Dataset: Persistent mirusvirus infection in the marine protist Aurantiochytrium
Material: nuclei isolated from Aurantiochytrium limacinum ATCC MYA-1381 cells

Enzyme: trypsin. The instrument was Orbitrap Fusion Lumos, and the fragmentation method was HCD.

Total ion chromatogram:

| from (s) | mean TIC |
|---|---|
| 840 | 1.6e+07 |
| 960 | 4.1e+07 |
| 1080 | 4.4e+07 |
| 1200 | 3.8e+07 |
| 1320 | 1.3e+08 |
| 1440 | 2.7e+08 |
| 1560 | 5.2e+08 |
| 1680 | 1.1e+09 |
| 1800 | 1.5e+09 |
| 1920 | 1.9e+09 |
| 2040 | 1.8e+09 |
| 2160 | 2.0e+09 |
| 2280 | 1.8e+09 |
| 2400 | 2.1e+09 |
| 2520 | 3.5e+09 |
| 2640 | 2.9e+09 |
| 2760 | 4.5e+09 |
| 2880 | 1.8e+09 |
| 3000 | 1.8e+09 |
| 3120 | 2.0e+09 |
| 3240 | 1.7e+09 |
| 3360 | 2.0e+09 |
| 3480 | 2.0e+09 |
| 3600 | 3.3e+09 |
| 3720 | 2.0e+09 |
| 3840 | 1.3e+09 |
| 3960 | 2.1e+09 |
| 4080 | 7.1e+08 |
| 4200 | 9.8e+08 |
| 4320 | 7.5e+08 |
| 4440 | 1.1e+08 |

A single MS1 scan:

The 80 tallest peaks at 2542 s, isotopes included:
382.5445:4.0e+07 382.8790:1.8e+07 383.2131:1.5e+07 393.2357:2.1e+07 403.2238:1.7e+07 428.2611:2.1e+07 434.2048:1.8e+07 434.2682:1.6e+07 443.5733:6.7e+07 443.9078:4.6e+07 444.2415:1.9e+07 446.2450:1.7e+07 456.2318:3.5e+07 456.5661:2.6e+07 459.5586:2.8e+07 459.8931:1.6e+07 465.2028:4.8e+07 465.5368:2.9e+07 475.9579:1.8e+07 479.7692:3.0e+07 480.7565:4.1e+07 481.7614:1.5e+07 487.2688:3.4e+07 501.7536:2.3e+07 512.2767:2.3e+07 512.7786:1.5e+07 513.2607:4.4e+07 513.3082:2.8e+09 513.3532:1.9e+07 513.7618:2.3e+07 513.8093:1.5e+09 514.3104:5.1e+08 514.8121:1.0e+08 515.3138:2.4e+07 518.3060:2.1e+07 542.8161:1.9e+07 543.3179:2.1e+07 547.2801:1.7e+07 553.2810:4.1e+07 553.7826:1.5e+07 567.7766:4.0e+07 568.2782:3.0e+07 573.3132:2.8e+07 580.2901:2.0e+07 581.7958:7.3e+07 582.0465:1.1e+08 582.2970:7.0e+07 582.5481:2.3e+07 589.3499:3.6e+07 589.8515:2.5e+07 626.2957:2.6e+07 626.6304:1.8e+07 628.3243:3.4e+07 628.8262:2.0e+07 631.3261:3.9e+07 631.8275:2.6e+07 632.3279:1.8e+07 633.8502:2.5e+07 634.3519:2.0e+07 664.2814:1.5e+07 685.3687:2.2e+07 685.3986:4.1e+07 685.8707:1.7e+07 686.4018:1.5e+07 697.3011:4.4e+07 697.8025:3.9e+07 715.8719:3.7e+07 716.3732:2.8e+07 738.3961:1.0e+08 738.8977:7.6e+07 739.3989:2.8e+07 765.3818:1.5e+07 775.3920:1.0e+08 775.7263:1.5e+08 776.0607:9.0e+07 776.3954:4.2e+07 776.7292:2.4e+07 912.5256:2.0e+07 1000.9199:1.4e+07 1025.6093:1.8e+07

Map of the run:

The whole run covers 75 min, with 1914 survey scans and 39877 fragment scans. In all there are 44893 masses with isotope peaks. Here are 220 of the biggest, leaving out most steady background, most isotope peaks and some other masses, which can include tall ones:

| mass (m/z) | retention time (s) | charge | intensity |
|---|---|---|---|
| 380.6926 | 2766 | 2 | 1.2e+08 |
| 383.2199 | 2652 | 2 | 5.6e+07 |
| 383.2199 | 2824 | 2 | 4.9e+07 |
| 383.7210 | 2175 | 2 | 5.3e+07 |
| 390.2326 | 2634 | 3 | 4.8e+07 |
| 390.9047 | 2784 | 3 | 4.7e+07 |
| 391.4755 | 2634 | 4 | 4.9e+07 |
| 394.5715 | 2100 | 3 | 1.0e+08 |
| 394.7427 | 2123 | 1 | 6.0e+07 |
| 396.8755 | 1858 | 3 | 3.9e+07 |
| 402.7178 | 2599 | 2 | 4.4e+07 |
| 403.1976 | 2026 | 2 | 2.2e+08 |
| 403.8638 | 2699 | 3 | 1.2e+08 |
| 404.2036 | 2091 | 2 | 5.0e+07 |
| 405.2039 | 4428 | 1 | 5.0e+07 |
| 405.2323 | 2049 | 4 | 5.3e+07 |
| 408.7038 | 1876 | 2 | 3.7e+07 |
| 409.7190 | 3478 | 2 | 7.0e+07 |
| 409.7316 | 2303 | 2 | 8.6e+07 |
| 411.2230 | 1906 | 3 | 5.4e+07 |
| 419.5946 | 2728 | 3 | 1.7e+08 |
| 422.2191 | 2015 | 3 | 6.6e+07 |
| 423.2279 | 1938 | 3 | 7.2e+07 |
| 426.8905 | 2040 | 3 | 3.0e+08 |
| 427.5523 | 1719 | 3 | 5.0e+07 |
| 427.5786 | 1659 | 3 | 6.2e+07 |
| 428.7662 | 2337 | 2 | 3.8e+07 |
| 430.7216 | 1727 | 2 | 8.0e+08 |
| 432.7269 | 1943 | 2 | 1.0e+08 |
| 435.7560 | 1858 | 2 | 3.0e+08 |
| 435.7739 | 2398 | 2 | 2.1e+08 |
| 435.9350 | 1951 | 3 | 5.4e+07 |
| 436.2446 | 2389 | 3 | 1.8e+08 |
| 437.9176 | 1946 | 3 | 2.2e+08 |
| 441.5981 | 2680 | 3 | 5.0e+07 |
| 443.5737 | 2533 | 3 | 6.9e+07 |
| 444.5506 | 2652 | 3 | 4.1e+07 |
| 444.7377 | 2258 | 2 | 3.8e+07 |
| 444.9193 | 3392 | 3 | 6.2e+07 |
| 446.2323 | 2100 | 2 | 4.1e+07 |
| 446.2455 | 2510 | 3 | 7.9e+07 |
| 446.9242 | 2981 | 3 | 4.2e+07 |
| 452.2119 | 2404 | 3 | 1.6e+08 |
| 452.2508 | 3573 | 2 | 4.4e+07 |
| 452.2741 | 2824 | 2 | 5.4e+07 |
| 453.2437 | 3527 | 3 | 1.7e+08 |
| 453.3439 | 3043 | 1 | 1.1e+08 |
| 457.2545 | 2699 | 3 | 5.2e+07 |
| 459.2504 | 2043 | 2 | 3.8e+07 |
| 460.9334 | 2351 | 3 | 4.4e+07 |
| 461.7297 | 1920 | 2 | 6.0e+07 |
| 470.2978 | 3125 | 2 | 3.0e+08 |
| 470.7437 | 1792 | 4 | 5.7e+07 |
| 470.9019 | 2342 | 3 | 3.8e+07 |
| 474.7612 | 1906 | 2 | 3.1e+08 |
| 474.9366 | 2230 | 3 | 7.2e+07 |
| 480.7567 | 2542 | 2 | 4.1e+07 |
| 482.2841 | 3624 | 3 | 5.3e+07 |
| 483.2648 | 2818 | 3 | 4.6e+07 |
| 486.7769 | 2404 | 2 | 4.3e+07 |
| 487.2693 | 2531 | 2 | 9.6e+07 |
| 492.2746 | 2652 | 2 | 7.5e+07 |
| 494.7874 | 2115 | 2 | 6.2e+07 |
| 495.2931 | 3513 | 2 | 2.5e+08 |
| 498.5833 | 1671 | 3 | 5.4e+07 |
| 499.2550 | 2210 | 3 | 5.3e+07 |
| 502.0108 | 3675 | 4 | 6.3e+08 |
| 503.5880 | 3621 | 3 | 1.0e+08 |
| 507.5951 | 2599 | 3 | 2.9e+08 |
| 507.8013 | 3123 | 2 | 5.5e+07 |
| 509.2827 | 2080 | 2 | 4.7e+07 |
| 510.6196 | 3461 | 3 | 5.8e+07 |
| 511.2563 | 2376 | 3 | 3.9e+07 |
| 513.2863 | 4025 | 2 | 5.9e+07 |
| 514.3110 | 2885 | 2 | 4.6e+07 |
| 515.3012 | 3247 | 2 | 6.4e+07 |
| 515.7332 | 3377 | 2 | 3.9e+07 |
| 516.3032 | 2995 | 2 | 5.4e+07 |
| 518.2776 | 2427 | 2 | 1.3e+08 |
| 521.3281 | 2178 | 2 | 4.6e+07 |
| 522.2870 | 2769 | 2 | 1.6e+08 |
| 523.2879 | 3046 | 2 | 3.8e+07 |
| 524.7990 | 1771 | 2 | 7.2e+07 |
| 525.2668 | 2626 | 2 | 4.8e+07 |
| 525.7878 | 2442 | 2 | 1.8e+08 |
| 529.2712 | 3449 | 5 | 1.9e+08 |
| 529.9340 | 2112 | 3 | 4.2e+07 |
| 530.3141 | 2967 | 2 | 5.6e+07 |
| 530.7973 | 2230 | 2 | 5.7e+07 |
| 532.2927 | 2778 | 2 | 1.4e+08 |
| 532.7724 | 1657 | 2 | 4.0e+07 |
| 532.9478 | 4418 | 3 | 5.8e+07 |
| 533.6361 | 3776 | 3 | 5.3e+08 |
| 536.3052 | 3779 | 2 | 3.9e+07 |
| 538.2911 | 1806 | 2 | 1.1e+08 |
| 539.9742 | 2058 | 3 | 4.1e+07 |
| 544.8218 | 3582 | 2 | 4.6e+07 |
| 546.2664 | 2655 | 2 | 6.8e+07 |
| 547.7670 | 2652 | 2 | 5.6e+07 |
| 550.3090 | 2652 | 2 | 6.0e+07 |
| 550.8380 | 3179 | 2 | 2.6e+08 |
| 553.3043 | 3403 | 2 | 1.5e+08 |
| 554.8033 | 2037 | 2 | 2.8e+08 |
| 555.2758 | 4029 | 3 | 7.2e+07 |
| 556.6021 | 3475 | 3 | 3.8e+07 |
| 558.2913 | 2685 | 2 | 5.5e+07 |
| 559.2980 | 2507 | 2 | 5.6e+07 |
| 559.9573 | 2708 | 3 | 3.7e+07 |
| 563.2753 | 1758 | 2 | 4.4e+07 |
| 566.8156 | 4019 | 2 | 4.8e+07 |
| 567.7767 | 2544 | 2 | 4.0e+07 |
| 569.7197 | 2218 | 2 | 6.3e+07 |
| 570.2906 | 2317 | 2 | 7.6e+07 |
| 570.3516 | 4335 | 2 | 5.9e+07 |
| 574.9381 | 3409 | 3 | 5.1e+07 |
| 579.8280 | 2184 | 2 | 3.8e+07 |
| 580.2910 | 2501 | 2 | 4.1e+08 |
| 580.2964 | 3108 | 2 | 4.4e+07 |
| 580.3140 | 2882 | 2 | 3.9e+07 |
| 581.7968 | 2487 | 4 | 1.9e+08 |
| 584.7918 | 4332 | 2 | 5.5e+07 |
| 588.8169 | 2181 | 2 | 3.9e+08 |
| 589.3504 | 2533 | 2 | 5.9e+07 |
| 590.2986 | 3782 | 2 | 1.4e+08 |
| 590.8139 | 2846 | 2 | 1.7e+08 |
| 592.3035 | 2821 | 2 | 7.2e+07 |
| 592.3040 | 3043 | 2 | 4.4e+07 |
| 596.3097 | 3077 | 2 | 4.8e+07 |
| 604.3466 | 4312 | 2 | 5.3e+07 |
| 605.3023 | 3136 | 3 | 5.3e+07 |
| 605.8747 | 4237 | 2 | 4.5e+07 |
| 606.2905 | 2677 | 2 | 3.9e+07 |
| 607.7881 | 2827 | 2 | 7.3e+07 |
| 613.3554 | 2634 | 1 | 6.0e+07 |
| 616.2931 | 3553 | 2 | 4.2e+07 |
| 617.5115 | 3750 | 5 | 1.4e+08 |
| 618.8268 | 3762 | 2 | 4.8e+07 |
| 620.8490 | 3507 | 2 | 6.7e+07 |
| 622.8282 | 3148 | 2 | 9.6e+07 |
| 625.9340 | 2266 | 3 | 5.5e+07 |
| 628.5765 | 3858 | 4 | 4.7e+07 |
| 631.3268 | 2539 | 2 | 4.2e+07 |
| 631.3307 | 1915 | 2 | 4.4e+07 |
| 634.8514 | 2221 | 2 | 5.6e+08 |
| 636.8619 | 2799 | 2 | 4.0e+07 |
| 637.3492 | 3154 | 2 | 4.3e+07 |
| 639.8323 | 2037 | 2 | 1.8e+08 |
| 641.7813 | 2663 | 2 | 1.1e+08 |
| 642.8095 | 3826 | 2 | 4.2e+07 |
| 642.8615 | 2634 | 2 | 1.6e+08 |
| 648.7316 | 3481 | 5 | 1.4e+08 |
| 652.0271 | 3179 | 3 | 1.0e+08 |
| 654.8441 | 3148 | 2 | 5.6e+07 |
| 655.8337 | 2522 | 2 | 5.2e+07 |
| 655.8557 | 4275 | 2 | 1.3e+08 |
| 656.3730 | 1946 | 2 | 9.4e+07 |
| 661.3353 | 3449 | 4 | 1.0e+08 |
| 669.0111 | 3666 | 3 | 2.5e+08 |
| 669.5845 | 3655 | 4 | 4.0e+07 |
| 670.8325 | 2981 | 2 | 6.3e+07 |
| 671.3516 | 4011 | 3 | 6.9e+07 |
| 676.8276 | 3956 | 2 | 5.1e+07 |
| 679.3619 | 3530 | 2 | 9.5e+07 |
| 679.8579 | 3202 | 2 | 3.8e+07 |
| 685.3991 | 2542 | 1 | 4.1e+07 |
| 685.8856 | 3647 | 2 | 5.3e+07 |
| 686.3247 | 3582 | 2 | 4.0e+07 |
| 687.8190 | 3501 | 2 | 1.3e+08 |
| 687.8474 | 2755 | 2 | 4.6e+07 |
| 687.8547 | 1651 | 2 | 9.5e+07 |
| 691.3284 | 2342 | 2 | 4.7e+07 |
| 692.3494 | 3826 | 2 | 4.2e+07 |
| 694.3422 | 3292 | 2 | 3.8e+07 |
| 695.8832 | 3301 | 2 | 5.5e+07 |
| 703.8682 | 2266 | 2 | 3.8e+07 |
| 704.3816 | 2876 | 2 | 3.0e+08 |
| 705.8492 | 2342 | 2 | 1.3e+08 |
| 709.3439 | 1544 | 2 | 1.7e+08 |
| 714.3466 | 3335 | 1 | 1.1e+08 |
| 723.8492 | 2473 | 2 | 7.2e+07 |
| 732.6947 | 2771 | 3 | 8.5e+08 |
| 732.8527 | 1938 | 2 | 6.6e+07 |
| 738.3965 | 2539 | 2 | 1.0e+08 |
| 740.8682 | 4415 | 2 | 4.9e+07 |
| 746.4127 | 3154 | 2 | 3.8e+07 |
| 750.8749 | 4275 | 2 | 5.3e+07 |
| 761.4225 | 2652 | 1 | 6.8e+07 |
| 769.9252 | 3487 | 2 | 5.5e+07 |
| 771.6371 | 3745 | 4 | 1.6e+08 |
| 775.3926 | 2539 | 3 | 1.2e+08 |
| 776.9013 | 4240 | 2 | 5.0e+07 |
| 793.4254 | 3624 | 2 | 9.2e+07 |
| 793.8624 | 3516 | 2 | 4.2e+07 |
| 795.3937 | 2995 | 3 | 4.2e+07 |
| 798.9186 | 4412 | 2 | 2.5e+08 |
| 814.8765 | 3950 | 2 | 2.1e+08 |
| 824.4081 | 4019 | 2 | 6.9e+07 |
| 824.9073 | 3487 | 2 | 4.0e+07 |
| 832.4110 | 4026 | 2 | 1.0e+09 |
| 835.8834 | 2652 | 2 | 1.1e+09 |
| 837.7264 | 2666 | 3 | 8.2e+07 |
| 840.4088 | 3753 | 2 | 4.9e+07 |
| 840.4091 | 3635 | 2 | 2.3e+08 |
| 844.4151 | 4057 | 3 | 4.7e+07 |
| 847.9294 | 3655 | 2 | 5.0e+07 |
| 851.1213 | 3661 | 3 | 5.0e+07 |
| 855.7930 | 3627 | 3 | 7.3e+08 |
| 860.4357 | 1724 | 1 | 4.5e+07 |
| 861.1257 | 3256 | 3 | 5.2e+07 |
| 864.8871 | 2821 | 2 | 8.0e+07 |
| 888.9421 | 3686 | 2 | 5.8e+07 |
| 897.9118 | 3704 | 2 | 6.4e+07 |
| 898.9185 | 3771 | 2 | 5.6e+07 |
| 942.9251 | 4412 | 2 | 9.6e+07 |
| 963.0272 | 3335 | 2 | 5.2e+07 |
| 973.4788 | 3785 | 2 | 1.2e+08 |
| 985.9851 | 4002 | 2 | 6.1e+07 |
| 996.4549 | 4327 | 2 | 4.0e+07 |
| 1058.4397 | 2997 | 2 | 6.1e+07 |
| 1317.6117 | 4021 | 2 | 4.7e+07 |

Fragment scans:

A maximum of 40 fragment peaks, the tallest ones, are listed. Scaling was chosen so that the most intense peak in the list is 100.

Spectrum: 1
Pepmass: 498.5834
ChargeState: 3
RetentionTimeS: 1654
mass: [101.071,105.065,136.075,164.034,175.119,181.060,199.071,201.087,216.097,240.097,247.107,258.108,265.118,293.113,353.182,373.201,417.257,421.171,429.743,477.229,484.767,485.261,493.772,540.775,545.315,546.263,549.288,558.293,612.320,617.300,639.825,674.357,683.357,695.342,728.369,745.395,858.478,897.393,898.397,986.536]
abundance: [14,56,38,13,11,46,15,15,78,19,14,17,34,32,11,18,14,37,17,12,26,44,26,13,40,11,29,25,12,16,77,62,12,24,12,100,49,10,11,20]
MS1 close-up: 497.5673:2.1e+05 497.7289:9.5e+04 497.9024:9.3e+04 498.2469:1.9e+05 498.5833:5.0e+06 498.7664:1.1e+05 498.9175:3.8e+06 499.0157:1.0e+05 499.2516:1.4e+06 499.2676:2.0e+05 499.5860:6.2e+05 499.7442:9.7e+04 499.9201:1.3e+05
Assignment: SQYEQLAEQNRK 0.99
Peak assignments: 101.071 is imm. Q, 136.075 is imm. Y, 199.071 is b2-NH3, 201.087 is internal AE, 216.097 is b2, 240.097 is internal EQ-H2O, 258.108 is internal EQ, 265.118 is internal YE-CO, 293.113 is internal YE, 373.201 is y6++, 417.257 is y3, 421.171 is internal QYE, 429.743 is y7++, 484.767 is y8-H2O++, 485.261 is y8-NH3++, 493.772 is y8++, 545.315 is y4, 549.288 is y9-H2O++, 558.293 is y9++, 639.825 is y10++, 674.357 is y5, 695.342 is y11-NH3++, 728.369 is y6-NH3, 745.395 is y6, 858.478 is y7, 986.536 is y8

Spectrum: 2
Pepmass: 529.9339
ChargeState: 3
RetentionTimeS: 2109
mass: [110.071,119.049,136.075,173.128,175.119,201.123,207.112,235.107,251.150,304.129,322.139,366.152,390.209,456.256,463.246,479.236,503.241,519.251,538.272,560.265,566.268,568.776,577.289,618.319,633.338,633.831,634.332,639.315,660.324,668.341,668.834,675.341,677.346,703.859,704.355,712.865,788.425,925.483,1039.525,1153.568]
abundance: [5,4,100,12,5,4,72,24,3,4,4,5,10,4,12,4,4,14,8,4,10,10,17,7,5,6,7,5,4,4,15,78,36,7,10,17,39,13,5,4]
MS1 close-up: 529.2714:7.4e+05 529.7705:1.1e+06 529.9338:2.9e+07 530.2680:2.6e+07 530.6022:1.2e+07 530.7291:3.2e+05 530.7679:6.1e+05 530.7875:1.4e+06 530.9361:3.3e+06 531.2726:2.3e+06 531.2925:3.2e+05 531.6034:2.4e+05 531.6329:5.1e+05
Assignment: YASINNHLGVEQSR 0.99
Peak assignments: 110.071 is imm. H, 136.075 is imm. Y, 173.128 is internal SI-CO, 175.119 is y1, 201.123 is internal SI, 207.112 is a2, 235.107 is b2, 251.150 is internal HL, 304.129 is b3-H2O, 322.139 is b3, 366.152 is internal NNH, 390.209 is y3, 463.246 is y8++, 479.236 is internal INNH, 519.251 is y4, 568.776 is y10-NH3++, 577.289 is y10++, 618.319 is y5, 633.831 is y11++, 634.332 is y11++ isotope, 668.341 is y12-H2O++, 668.834 is y12-NH3++, 675.341 is y6, 677.346 is y12++, 703.859 is y13-H2O++, 704.355 is y13-NH3++, 712.865 is y13++, 788.425 is y7, 925.483 is y8, 1039.525 is y9, 1153.568 is y10

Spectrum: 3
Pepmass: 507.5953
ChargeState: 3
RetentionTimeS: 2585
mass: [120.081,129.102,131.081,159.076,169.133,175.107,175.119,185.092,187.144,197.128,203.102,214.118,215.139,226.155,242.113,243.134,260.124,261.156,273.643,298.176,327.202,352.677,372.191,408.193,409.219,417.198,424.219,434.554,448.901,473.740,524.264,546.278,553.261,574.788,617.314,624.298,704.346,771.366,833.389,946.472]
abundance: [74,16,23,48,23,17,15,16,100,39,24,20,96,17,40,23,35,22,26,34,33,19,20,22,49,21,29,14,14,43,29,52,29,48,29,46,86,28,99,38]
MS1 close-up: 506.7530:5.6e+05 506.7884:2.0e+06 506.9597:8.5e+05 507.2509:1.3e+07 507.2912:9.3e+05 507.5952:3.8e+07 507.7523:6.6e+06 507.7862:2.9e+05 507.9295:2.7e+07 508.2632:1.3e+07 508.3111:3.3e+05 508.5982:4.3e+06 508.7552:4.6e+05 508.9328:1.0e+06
Assignment: TGTITTIESAHSFR 0.99
Peak assignments: 120.081 is imm. F, 131.081 is a2, 159.076 is b2, 175.107 is internal TT-CO, 175.119 is y1, 185.092 is internal TT-H2O, 187.144 is internal TI-CO, 197.128 is internal TI-H2O, 203.102 is internal TT, 215.139 is internal TI, 242.113 is b3-H2O, 243.134 is internal IE, 260.124 is b3, 273.643 is y4++, 352.677 is y6++, 408.193 is y7-H2O++, 409.219 is y3, 417.198 is y7++, 473.740 is y8++, 524.264 is y9++, 546.278 is y4, 574.788 is y10++, 617.314 is y5, 704.346 is y6, 833.389 is y7, 946.472 is y8

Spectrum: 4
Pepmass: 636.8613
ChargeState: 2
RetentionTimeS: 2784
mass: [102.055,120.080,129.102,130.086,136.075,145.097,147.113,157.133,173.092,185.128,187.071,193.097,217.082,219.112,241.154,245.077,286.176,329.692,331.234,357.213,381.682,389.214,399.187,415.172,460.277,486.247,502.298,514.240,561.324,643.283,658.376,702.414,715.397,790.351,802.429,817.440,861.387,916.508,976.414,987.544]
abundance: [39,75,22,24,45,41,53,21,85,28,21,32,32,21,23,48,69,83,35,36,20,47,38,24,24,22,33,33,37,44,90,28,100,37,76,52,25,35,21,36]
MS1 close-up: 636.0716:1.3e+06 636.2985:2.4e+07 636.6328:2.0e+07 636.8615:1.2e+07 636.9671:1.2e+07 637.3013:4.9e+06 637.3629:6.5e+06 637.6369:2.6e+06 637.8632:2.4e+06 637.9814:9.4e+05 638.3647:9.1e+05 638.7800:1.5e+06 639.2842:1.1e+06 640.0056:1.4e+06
Assignment: TAIAVDTVINQK 0.99
Peak assignments: 129.102 is y1-H2O, 130.086 is y1-NH3, 145.097 is a2, 147.113 is y1, 173.092 is b2, 286.176 is b3, 357.213 is b4, 389.214 is y3, 502.298 is y4, 702.414 is y6, 817.440 is y7, 916.508 is y8, 987.544 is y9

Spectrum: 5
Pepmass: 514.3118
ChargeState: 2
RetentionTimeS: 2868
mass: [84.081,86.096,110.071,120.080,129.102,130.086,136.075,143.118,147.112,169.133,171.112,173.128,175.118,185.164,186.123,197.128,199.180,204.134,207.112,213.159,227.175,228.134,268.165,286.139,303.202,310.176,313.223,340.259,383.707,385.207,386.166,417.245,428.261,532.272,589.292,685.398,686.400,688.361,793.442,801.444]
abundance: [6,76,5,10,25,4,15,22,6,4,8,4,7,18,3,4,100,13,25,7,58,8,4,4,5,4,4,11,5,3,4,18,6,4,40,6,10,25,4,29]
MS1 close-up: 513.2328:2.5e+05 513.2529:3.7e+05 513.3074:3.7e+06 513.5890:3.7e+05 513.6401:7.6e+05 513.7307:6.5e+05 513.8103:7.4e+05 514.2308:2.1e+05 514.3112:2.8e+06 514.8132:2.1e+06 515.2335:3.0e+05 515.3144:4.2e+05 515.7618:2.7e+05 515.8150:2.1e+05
Assignment: LILVGDGGVGK 0.99
Peak assignments: 84.081 is imm. K-NH3, 86.096 is imm. L/I, 129.102 is y1-H2O, 130.086 is y1-NH3, 147.112 is y1, 185.164 is internal LV-CO, 186.123 is y2-H2O, 199.180 is a2, 204.134 is y2, 213.159 is internal LV, 227.175 is b2, 303.202 is y3, 340.259 is b3, 385.207 is internal LVGD, 417.245 is y5, 532.272 is y6, 589.292 is y7, 688.361 is y8, 801.444 is y9

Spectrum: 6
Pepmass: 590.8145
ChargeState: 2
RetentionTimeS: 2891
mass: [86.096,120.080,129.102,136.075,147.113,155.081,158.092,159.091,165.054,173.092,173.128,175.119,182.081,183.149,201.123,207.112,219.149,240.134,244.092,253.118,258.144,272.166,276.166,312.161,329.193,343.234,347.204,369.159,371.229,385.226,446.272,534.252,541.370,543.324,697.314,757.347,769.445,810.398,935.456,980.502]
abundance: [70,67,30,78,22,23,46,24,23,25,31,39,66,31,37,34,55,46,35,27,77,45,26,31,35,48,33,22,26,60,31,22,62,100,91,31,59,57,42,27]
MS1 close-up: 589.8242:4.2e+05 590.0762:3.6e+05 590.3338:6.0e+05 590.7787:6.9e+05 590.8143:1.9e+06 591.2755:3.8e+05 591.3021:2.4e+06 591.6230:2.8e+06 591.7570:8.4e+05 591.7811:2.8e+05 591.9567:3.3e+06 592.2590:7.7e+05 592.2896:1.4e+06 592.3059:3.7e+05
Assignment: ISGLIYEETR 0.99
Peak assignments: 86.096 is imm. L/I, 136.075 is imm. Y, 158.092 is y1-NH3, 173.128 is a2, 175.119 is y1, 201.123 is b2, 240.134 is b3-H2O, 258.144 is b3, 276.166 is y2, 343.234 is a4, 371.229 is b4, 534.252 is y4, 697.314 is y5, 810.398 is y6, 980.502 is y8

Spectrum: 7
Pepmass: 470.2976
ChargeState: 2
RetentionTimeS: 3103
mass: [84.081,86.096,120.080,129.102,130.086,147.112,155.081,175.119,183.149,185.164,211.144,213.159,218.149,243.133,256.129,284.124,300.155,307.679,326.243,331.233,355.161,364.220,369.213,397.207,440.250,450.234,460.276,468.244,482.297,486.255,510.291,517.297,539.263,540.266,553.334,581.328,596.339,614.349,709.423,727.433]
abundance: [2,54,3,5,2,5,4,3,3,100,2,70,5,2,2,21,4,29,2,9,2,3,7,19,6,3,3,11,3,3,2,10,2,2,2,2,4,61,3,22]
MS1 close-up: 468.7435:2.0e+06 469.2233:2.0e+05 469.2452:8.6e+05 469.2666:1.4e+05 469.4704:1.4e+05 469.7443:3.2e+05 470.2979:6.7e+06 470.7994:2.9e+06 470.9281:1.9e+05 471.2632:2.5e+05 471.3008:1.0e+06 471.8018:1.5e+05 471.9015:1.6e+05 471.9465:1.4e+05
Assignment: LVLPGELAK 0.99
Peak assignments: 84.081 is imm. K-NH3, 86.096 is imm. L/I, 129.102 is y1-H2O, 130.086 is y1-NH3, 147.112 is y1, 155.081 is internal PG, 183.149 is internal LP-CO, 185.164 is a2, 211.144 is internal LP, 213.159 is b2, 218.149 is y2, 243.133 is internal EL, 284.124 is internal PGE, 300.155 is internal GEL, 307.679 is y6++, 326.243 is b3, 331.233 is y3, 364.220 is y7++, 397.207 is internal LPGE, 460.276 is y4, 468.244 is internal PGELA, 517.297 is y5, 596.339 is y6-H2O, 614.349 is y6, 709.423 is y7-H2O, 727.433 is y7

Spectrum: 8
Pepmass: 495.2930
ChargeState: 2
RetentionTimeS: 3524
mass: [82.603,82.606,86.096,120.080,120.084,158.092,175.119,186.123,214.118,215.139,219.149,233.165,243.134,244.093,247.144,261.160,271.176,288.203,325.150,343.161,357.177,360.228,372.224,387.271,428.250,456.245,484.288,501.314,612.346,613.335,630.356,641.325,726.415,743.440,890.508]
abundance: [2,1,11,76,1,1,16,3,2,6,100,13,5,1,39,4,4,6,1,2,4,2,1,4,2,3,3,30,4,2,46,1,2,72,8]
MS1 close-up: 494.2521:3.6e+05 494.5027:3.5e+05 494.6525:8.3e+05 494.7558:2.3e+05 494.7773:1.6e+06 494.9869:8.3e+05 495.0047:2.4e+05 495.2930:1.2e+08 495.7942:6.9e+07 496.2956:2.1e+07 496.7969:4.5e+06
Assignment: VFLENVIR 0.99
Peak assignments: 86.096 is imm. L/I, 120.080 is imm. F, 158.092 is y1-NH3, 175.119 is y1, 186.123 is internal NV-CO, 214.118 is internal NV, 215.139 is internal LE-CO, 219.149 is a2, 233.165 is internal FL-CO, 243.134 is internal LE, 244.093 is internal EN, 247.144 is b2, 261.160 is internal FL, 271.176 is y2-NH3, 288.203 is y2, 325.150 is internal ENV-H2O, 343.161 is internal ENV, 357.177 is internal LEN, 360.228 is b3, 372.224 is y6++, 387.271 is y3, 456.245 is internal LENV, 484.288 is y4-NH3, 501.314 is y4, 612.346 is y5-H2O, 613.335 is y5-NH3, 630.356 is y5, 726.415 is y6-NH3, 743.440 is y6, 890.508 is y7

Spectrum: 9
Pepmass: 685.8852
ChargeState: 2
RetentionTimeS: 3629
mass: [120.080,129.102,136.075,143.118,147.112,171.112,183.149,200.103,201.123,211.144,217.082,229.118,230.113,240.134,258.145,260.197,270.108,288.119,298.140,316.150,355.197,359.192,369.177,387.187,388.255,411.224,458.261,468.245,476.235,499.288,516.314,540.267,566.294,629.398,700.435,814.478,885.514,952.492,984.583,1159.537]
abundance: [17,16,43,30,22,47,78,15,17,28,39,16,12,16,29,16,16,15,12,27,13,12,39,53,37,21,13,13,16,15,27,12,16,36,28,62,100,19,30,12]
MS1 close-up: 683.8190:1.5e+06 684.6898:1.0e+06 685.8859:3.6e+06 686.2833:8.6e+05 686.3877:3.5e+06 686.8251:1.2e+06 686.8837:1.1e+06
Assignment: VASEVANAIQGALK 0.99
Peak assignments: 129.102 is y1-H2O, 143.118 is a2, 147.112 is y1, 171.112 is b2, 201.123 is internal EV-CO, 217.082 is internal SE, 229.118 is internal EV, 240.134 is b3-H2O, 258.145 is b3, 260.197 is y2, 270.108 is internal ASE-H2O, 288.119 is internal ASE, 298.140 is internal SEV-H2O, 316.150 is internal SEV, 359.192 is a4, 369.177 is b4-H2O, 387.187 is b4, 388.255 is y4, 468.245 is b5-H2O, 499.288 is y5-NH3, 516.314 is y5, 629.398 is y6, 700.435 is y7, 814.478 is y8, 885.514 is y9, 984.583 is y10

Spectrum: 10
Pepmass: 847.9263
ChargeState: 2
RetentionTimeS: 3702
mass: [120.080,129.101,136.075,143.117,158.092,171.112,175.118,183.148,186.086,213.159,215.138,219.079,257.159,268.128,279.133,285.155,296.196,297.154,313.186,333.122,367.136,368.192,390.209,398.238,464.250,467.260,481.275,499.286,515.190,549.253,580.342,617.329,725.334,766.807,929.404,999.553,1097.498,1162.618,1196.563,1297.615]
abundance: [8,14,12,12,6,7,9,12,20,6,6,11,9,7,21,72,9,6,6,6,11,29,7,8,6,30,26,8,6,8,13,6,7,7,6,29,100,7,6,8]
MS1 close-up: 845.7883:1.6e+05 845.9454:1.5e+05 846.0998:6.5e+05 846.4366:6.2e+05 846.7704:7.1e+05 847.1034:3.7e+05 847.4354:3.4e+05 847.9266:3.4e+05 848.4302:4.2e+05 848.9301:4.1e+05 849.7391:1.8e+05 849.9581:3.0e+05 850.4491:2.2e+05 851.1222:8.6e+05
Assignment: NAVITVPAYFNDSQR 0.99
Peak assignments: 120.080 is imm. F, 136.075 is imm. Y, 143.117 is internal AV-CO, 158.092 is a2, 171.112 is internal AV, 175.118 is y1, 186.086 is b2, 213.159 is internal VI, 215.138 is internal IT, 257.159 is a3, 268.128 is b3-NH3, 285.155 is b3, 390.209 is y3, 398.238 is b4, 481.275 is b5-H2O, 499.286 is b5, 549.253 is y9++, 580.342 is b6-H2O, 929.404 is y7, 1097.498 is y9, 1196.563 is y10, 1297.615 is y11

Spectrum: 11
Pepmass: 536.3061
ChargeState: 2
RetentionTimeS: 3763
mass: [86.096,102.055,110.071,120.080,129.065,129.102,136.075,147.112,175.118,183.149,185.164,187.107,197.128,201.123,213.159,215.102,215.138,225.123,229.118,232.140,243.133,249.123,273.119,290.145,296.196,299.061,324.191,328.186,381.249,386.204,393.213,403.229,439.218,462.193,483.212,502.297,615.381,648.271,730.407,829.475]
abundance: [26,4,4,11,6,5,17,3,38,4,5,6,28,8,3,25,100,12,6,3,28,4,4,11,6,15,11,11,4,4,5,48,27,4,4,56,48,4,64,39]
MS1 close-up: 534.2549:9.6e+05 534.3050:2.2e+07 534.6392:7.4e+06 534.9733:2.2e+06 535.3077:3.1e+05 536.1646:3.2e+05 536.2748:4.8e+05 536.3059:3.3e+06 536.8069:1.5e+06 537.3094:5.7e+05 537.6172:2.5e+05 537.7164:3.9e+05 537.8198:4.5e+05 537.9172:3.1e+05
Assignment: EIVDLVLDR 0.99
Peak assignments: 86.096 is imm. L/I, 102.055 is a1, 175.118 is y1, 185.164 is internal IV-CO, 187.107 is internal VD-CO, 201.123 is internal DL-CO, 213.159 is internal IV, 215.102 is internal VD, 215.138 is a2, 225.123 is b2-H2O, 229.118 is internal DL, 243.133 is b2, 273.119 is y2-NH3, 290.145 is y2, 324.191 is b3-H2O, 328.186 is internal IVD, 386.204 is y3-NH3, 403.229 is y3, 439.218 is b4-H2O, 502.297 is y4, 615.381 is y5, 730.407 is y6, 829.475 is y7

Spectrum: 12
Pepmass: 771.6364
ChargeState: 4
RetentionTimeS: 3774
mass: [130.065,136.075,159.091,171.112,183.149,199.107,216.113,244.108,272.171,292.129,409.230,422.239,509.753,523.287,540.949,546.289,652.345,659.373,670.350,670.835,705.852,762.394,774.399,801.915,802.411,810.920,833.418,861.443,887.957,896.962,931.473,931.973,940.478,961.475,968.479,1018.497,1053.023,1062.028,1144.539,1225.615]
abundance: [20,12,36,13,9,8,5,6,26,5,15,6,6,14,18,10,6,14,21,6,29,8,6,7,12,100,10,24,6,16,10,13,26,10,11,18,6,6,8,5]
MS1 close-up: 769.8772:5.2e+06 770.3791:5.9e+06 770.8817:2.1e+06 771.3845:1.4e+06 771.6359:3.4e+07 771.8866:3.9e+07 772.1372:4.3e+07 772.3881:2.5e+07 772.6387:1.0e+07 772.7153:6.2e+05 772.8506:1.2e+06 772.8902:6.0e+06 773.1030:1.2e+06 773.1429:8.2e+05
Assignment: TPPAGVFYQGWSATPIANGSLGHDIHHPR 0.98
Peak assignments: 136.075 is imm. Y, 159.091 is imm. W, 171.112 is a2, 199.107 is b2, 216.113 is internal GW-CO, 244.108 is internal GW, 272.171 is y2, 292.129 is internal YQ, 409.230 is y3, 422.239 is internal PPAGV, 523.287 is b6, 540.949 is y15+++, 546.289 is y4, 652.345 is b7-H2O, 659.373 is y5, 670.350 is b7, 705.852 is y13++, 762.394 is y14++, 774.399 is y6, 801.915 is y15-H2O++, 802.411 is y15-NH3++, 810.920 is y15++, 833.418 is b8, 861.443 is y16++, 887.957 is y17-H2O++, 896.962 is y17++, 931.473 is y18-H2O++, 931.973 is y18-NH3++, 940.478 is y18++, 961.475 is b9, 968.479 is y8, 1018.497 is b10, 1053.023 is y20-H2O++, 1062.028 is y20++, 1225.615 is y11

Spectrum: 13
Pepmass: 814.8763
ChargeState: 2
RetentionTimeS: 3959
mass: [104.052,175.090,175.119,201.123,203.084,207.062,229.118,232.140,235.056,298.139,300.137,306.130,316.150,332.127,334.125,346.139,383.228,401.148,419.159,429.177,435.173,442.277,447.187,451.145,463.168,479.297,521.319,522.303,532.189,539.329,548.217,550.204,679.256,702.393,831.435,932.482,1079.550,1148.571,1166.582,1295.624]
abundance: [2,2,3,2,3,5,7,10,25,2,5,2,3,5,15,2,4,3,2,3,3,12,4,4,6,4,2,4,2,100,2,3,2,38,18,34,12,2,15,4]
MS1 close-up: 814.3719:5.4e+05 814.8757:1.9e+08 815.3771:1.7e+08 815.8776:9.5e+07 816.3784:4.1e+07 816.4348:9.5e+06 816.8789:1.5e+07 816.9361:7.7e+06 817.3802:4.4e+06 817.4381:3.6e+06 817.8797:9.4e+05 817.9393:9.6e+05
Assignment: MCVESFTEYPPLGR 0.99
Peak assignments: 104.052 is imm. M, 175.090 is internal CV-CO, 175.119 is y1, 201.123 is internal VE-CO, 203.084 is internal CV, 207.062 is a2, 229.118 is internal VE, 232.140 is y2, 235.056 is b2, 298.139 is internal VES-H2O, 306.130 is a3, 316.150 is internal VES, 332.127 is internal CVE, 334.125 is b3, 419.159 is internal CVES, 435.173 is a4, 442.277 is y4, 463.168 is b4, 522.303 is y5-NH3, 532.189 is b5-H2O, 539.329 is y5, 550.204 is b5, 679.256 is b6-H2O, 702.393 is y6, 831.435 is y7, 932.482 is y8, 1079.550 is y9, 1148.571 is y10-H2O, 1166.582 is y10, 1295.624 is y11

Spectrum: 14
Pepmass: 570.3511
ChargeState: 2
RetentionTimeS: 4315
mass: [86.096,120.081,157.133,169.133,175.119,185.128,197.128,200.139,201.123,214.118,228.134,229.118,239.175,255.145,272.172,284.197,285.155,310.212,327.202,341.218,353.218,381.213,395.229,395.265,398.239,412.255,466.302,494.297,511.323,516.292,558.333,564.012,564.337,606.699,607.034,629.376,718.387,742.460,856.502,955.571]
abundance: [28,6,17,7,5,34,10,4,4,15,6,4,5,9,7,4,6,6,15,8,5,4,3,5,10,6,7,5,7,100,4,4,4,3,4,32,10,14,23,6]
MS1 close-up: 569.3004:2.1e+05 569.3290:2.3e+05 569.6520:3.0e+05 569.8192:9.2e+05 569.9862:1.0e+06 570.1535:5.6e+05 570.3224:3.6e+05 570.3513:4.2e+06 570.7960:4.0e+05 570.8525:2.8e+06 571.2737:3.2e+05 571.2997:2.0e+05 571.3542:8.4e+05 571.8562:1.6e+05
Assignment: LAVNLIPFPR 0.99
Peak assignments: 86.096 is imm. L/I, 120.081 is imm. F, 157.133 is a2, 175.119 is y1, 185.128 is b2, 200.139 is internal NL-CO, 214.118 is internal VN, 228.134 is internal NL, 255.145 is y2-NH3, 272.172 is y2, 284.197 is b3, 285.155 is internal AVN, 327.202 is internal VNL, 341.218 is internal NLI, 381.213 is b4-NH3, 398.239 is b4, 494.297 is b5-NH3, 511.323 is b5, 516.292 is y4, 629.376 is y5, 742.460 is y6, 856.502 is y7, 955.571 is y8

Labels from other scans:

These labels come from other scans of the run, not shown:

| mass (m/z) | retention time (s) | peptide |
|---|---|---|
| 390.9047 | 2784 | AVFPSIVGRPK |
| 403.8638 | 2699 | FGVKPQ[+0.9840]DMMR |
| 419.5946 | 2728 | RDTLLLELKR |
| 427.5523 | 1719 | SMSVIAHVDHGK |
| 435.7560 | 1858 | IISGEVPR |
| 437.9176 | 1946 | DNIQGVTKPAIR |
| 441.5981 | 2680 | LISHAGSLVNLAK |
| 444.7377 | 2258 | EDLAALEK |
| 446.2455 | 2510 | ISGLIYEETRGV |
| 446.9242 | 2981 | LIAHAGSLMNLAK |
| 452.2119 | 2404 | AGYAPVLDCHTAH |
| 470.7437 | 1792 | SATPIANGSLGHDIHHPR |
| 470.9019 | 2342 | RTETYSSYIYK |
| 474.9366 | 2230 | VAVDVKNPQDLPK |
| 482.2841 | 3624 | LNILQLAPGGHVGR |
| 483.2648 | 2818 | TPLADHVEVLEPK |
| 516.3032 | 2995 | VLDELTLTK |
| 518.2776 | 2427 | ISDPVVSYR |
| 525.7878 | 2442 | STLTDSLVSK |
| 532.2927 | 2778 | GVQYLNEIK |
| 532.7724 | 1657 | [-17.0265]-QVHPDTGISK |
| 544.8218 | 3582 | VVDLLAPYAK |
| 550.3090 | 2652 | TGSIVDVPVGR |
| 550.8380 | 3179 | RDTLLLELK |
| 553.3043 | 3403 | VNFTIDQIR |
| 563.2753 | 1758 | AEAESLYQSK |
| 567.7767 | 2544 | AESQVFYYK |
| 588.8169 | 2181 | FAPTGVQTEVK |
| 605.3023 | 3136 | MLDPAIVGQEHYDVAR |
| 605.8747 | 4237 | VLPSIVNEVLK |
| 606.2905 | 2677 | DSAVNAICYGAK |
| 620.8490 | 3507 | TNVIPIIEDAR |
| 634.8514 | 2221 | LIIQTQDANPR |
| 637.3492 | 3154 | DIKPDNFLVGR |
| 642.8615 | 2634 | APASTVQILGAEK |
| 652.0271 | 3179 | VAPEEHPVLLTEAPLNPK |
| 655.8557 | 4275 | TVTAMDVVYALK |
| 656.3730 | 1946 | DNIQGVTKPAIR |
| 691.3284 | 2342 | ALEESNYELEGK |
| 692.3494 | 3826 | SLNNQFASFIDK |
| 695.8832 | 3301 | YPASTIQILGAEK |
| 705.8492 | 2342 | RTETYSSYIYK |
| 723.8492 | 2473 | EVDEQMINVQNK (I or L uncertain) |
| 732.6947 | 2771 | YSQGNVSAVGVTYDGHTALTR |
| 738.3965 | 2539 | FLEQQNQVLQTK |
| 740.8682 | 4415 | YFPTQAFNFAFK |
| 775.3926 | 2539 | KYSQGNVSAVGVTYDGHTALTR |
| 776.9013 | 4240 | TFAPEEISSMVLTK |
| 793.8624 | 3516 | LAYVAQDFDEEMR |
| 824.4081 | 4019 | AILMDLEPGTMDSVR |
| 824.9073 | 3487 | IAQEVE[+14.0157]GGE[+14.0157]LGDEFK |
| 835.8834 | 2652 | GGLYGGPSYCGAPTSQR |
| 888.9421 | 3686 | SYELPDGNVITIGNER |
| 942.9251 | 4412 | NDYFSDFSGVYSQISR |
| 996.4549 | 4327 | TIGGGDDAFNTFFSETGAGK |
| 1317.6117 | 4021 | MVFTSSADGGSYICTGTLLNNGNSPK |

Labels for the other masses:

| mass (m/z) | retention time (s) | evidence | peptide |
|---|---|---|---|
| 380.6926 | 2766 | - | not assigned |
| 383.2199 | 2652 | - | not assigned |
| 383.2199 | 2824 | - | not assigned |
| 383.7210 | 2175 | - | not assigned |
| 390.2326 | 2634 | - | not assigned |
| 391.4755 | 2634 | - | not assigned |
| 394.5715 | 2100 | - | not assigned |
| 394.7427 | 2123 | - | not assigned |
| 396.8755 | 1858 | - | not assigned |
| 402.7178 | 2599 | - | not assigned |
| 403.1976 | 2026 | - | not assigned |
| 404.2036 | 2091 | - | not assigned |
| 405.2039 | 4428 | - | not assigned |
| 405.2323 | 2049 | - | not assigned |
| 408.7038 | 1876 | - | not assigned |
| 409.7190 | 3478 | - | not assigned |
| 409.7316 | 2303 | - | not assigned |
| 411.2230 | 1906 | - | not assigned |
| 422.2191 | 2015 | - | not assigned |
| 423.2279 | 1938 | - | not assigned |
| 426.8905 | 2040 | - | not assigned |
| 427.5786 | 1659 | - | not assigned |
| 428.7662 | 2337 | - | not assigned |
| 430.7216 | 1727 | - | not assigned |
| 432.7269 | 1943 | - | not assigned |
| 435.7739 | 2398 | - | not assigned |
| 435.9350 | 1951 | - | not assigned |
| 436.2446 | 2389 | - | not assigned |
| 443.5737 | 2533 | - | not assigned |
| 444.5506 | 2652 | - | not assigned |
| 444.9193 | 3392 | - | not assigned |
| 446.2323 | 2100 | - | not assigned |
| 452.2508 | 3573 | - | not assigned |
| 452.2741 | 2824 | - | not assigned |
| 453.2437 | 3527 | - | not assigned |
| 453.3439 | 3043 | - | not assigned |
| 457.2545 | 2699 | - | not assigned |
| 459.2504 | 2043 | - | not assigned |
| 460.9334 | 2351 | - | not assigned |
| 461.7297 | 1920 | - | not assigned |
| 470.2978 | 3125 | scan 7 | LVLPGELAK |
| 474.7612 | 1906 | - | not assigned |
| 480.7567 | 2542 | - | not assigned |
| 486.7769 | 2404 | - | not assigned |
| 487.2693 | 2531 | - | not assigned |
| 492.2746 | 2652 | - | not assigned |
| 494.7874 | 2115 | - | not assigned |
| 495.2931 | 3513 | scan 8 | VFLENVIR |
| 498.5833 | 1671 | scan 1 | SQYEQLAEQNRK |
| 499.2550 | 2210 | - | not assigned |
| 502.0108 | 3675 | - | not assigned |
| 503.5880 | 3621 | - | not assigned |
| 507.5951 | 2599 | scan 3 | TGTITTIESAHSFR |
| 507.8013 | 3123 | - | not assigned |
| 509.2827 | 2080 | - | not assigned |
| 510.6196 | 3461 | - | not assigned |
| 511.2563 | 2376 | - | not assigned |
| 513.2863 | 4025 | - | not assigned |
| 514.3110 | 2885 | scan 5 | LILVGDGGVGK |
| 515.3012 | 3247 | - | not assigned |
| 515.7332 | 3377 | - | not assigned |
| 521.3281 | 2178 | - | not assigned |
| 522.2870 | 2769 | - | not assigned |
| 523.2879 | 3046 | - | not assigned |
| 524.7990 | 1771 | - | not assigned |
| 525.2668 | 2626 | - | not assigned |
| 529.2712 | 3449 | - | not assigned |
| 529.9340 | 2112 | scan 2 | YASINNHLGVEQSR |
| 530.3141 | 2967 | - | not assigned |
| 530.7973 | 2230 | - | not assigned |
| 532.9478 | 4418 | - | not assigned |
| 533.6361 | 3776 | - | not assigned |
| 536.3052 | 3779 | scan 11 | EIVDLVLDR |
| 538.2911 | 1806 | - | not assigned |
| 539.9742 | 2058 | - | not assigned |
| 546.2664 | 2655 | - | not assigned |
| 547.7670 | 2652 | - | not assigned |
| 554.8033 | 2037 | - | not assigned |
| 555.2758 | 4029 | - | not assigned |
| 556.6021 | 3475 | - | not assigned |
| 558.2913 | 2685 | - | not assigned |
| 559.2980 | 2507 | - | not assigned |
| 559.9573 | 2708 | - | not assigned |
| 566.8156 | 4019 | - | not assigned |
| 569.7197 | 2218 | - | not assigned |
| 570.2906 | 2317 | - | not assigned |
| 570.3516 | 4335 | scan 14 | LAVNLIPFPR |
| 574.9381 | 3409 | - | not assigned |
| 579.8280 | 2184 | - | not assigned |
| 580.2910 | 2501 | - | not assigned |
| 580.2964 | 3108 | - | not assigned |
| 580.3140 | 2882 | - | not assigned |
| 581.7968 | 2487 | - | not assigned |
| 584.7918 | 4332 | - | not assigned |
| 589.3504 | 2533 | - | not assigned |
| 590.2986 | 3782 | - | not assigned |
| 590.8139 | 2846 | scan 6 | ISGLIYEETR |
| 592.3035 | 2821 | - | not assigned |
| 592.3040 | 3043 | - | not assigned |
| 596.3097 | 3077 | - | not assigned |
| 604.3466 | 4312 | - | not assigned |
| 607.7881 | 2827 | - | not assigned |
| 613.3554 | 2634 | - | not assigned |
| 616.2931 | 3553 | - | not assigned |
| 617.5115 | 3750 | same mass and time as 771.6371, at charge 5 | TPPAGVFYQGWSATPIANGSLGHDIHHPR |
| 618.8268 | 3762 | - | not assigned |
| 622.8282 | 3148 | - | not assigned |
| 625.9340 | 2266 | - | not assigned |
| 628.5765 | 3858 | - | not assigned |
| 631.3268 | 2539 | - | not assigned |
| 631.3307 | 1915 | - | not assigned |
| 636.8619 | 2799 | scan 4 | TAIAVDTVINQK |
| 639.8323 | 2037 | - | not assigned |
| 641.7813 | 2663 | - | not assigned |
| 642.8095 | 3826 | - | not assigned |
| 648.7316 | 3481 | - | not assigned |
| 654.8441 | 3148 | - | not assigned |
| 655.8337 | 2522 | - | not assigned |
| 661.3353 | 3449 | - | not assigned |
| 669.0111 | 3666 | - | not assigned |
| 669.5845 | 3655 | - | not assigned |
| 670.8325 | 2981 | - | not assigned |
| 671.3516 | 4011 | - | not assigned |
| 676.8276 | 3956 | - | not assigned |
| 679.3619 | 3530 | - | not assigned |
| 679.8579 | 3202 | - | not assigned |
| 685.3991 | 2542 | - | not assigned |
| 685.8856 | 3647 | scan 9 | VASEVANAIQGALK |
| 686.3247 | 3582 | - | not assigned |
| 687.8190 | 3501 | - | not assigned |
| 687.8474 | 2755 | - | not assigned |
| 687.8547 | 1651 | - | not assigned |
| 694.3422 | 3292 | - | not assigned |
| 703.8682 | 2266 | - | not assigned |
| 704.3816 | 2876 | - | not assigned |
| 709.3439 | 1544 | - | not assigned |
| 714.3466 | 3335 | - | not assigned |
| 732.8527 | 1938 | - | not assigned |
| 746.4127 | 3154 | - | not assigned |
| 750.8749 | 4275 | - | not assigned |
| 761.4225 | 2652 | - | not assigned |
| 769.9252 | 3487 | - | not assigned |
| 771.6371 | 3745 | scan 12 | TPPAGVFYQGWSATPIANGSLGHDIHHPR |
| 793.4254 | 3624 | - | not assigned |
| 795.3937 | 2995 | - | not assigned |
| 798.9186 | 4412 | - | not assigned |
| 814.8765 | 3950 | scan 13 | MCVESFTEYPPLGR |
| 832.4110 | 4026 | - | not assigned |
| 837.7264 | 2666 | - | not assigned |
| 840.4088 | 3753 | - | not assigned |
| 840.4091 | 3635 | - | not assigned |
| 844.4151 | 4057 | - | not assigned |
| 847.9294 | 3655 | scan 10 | NAVITVPAYFNDSQR |
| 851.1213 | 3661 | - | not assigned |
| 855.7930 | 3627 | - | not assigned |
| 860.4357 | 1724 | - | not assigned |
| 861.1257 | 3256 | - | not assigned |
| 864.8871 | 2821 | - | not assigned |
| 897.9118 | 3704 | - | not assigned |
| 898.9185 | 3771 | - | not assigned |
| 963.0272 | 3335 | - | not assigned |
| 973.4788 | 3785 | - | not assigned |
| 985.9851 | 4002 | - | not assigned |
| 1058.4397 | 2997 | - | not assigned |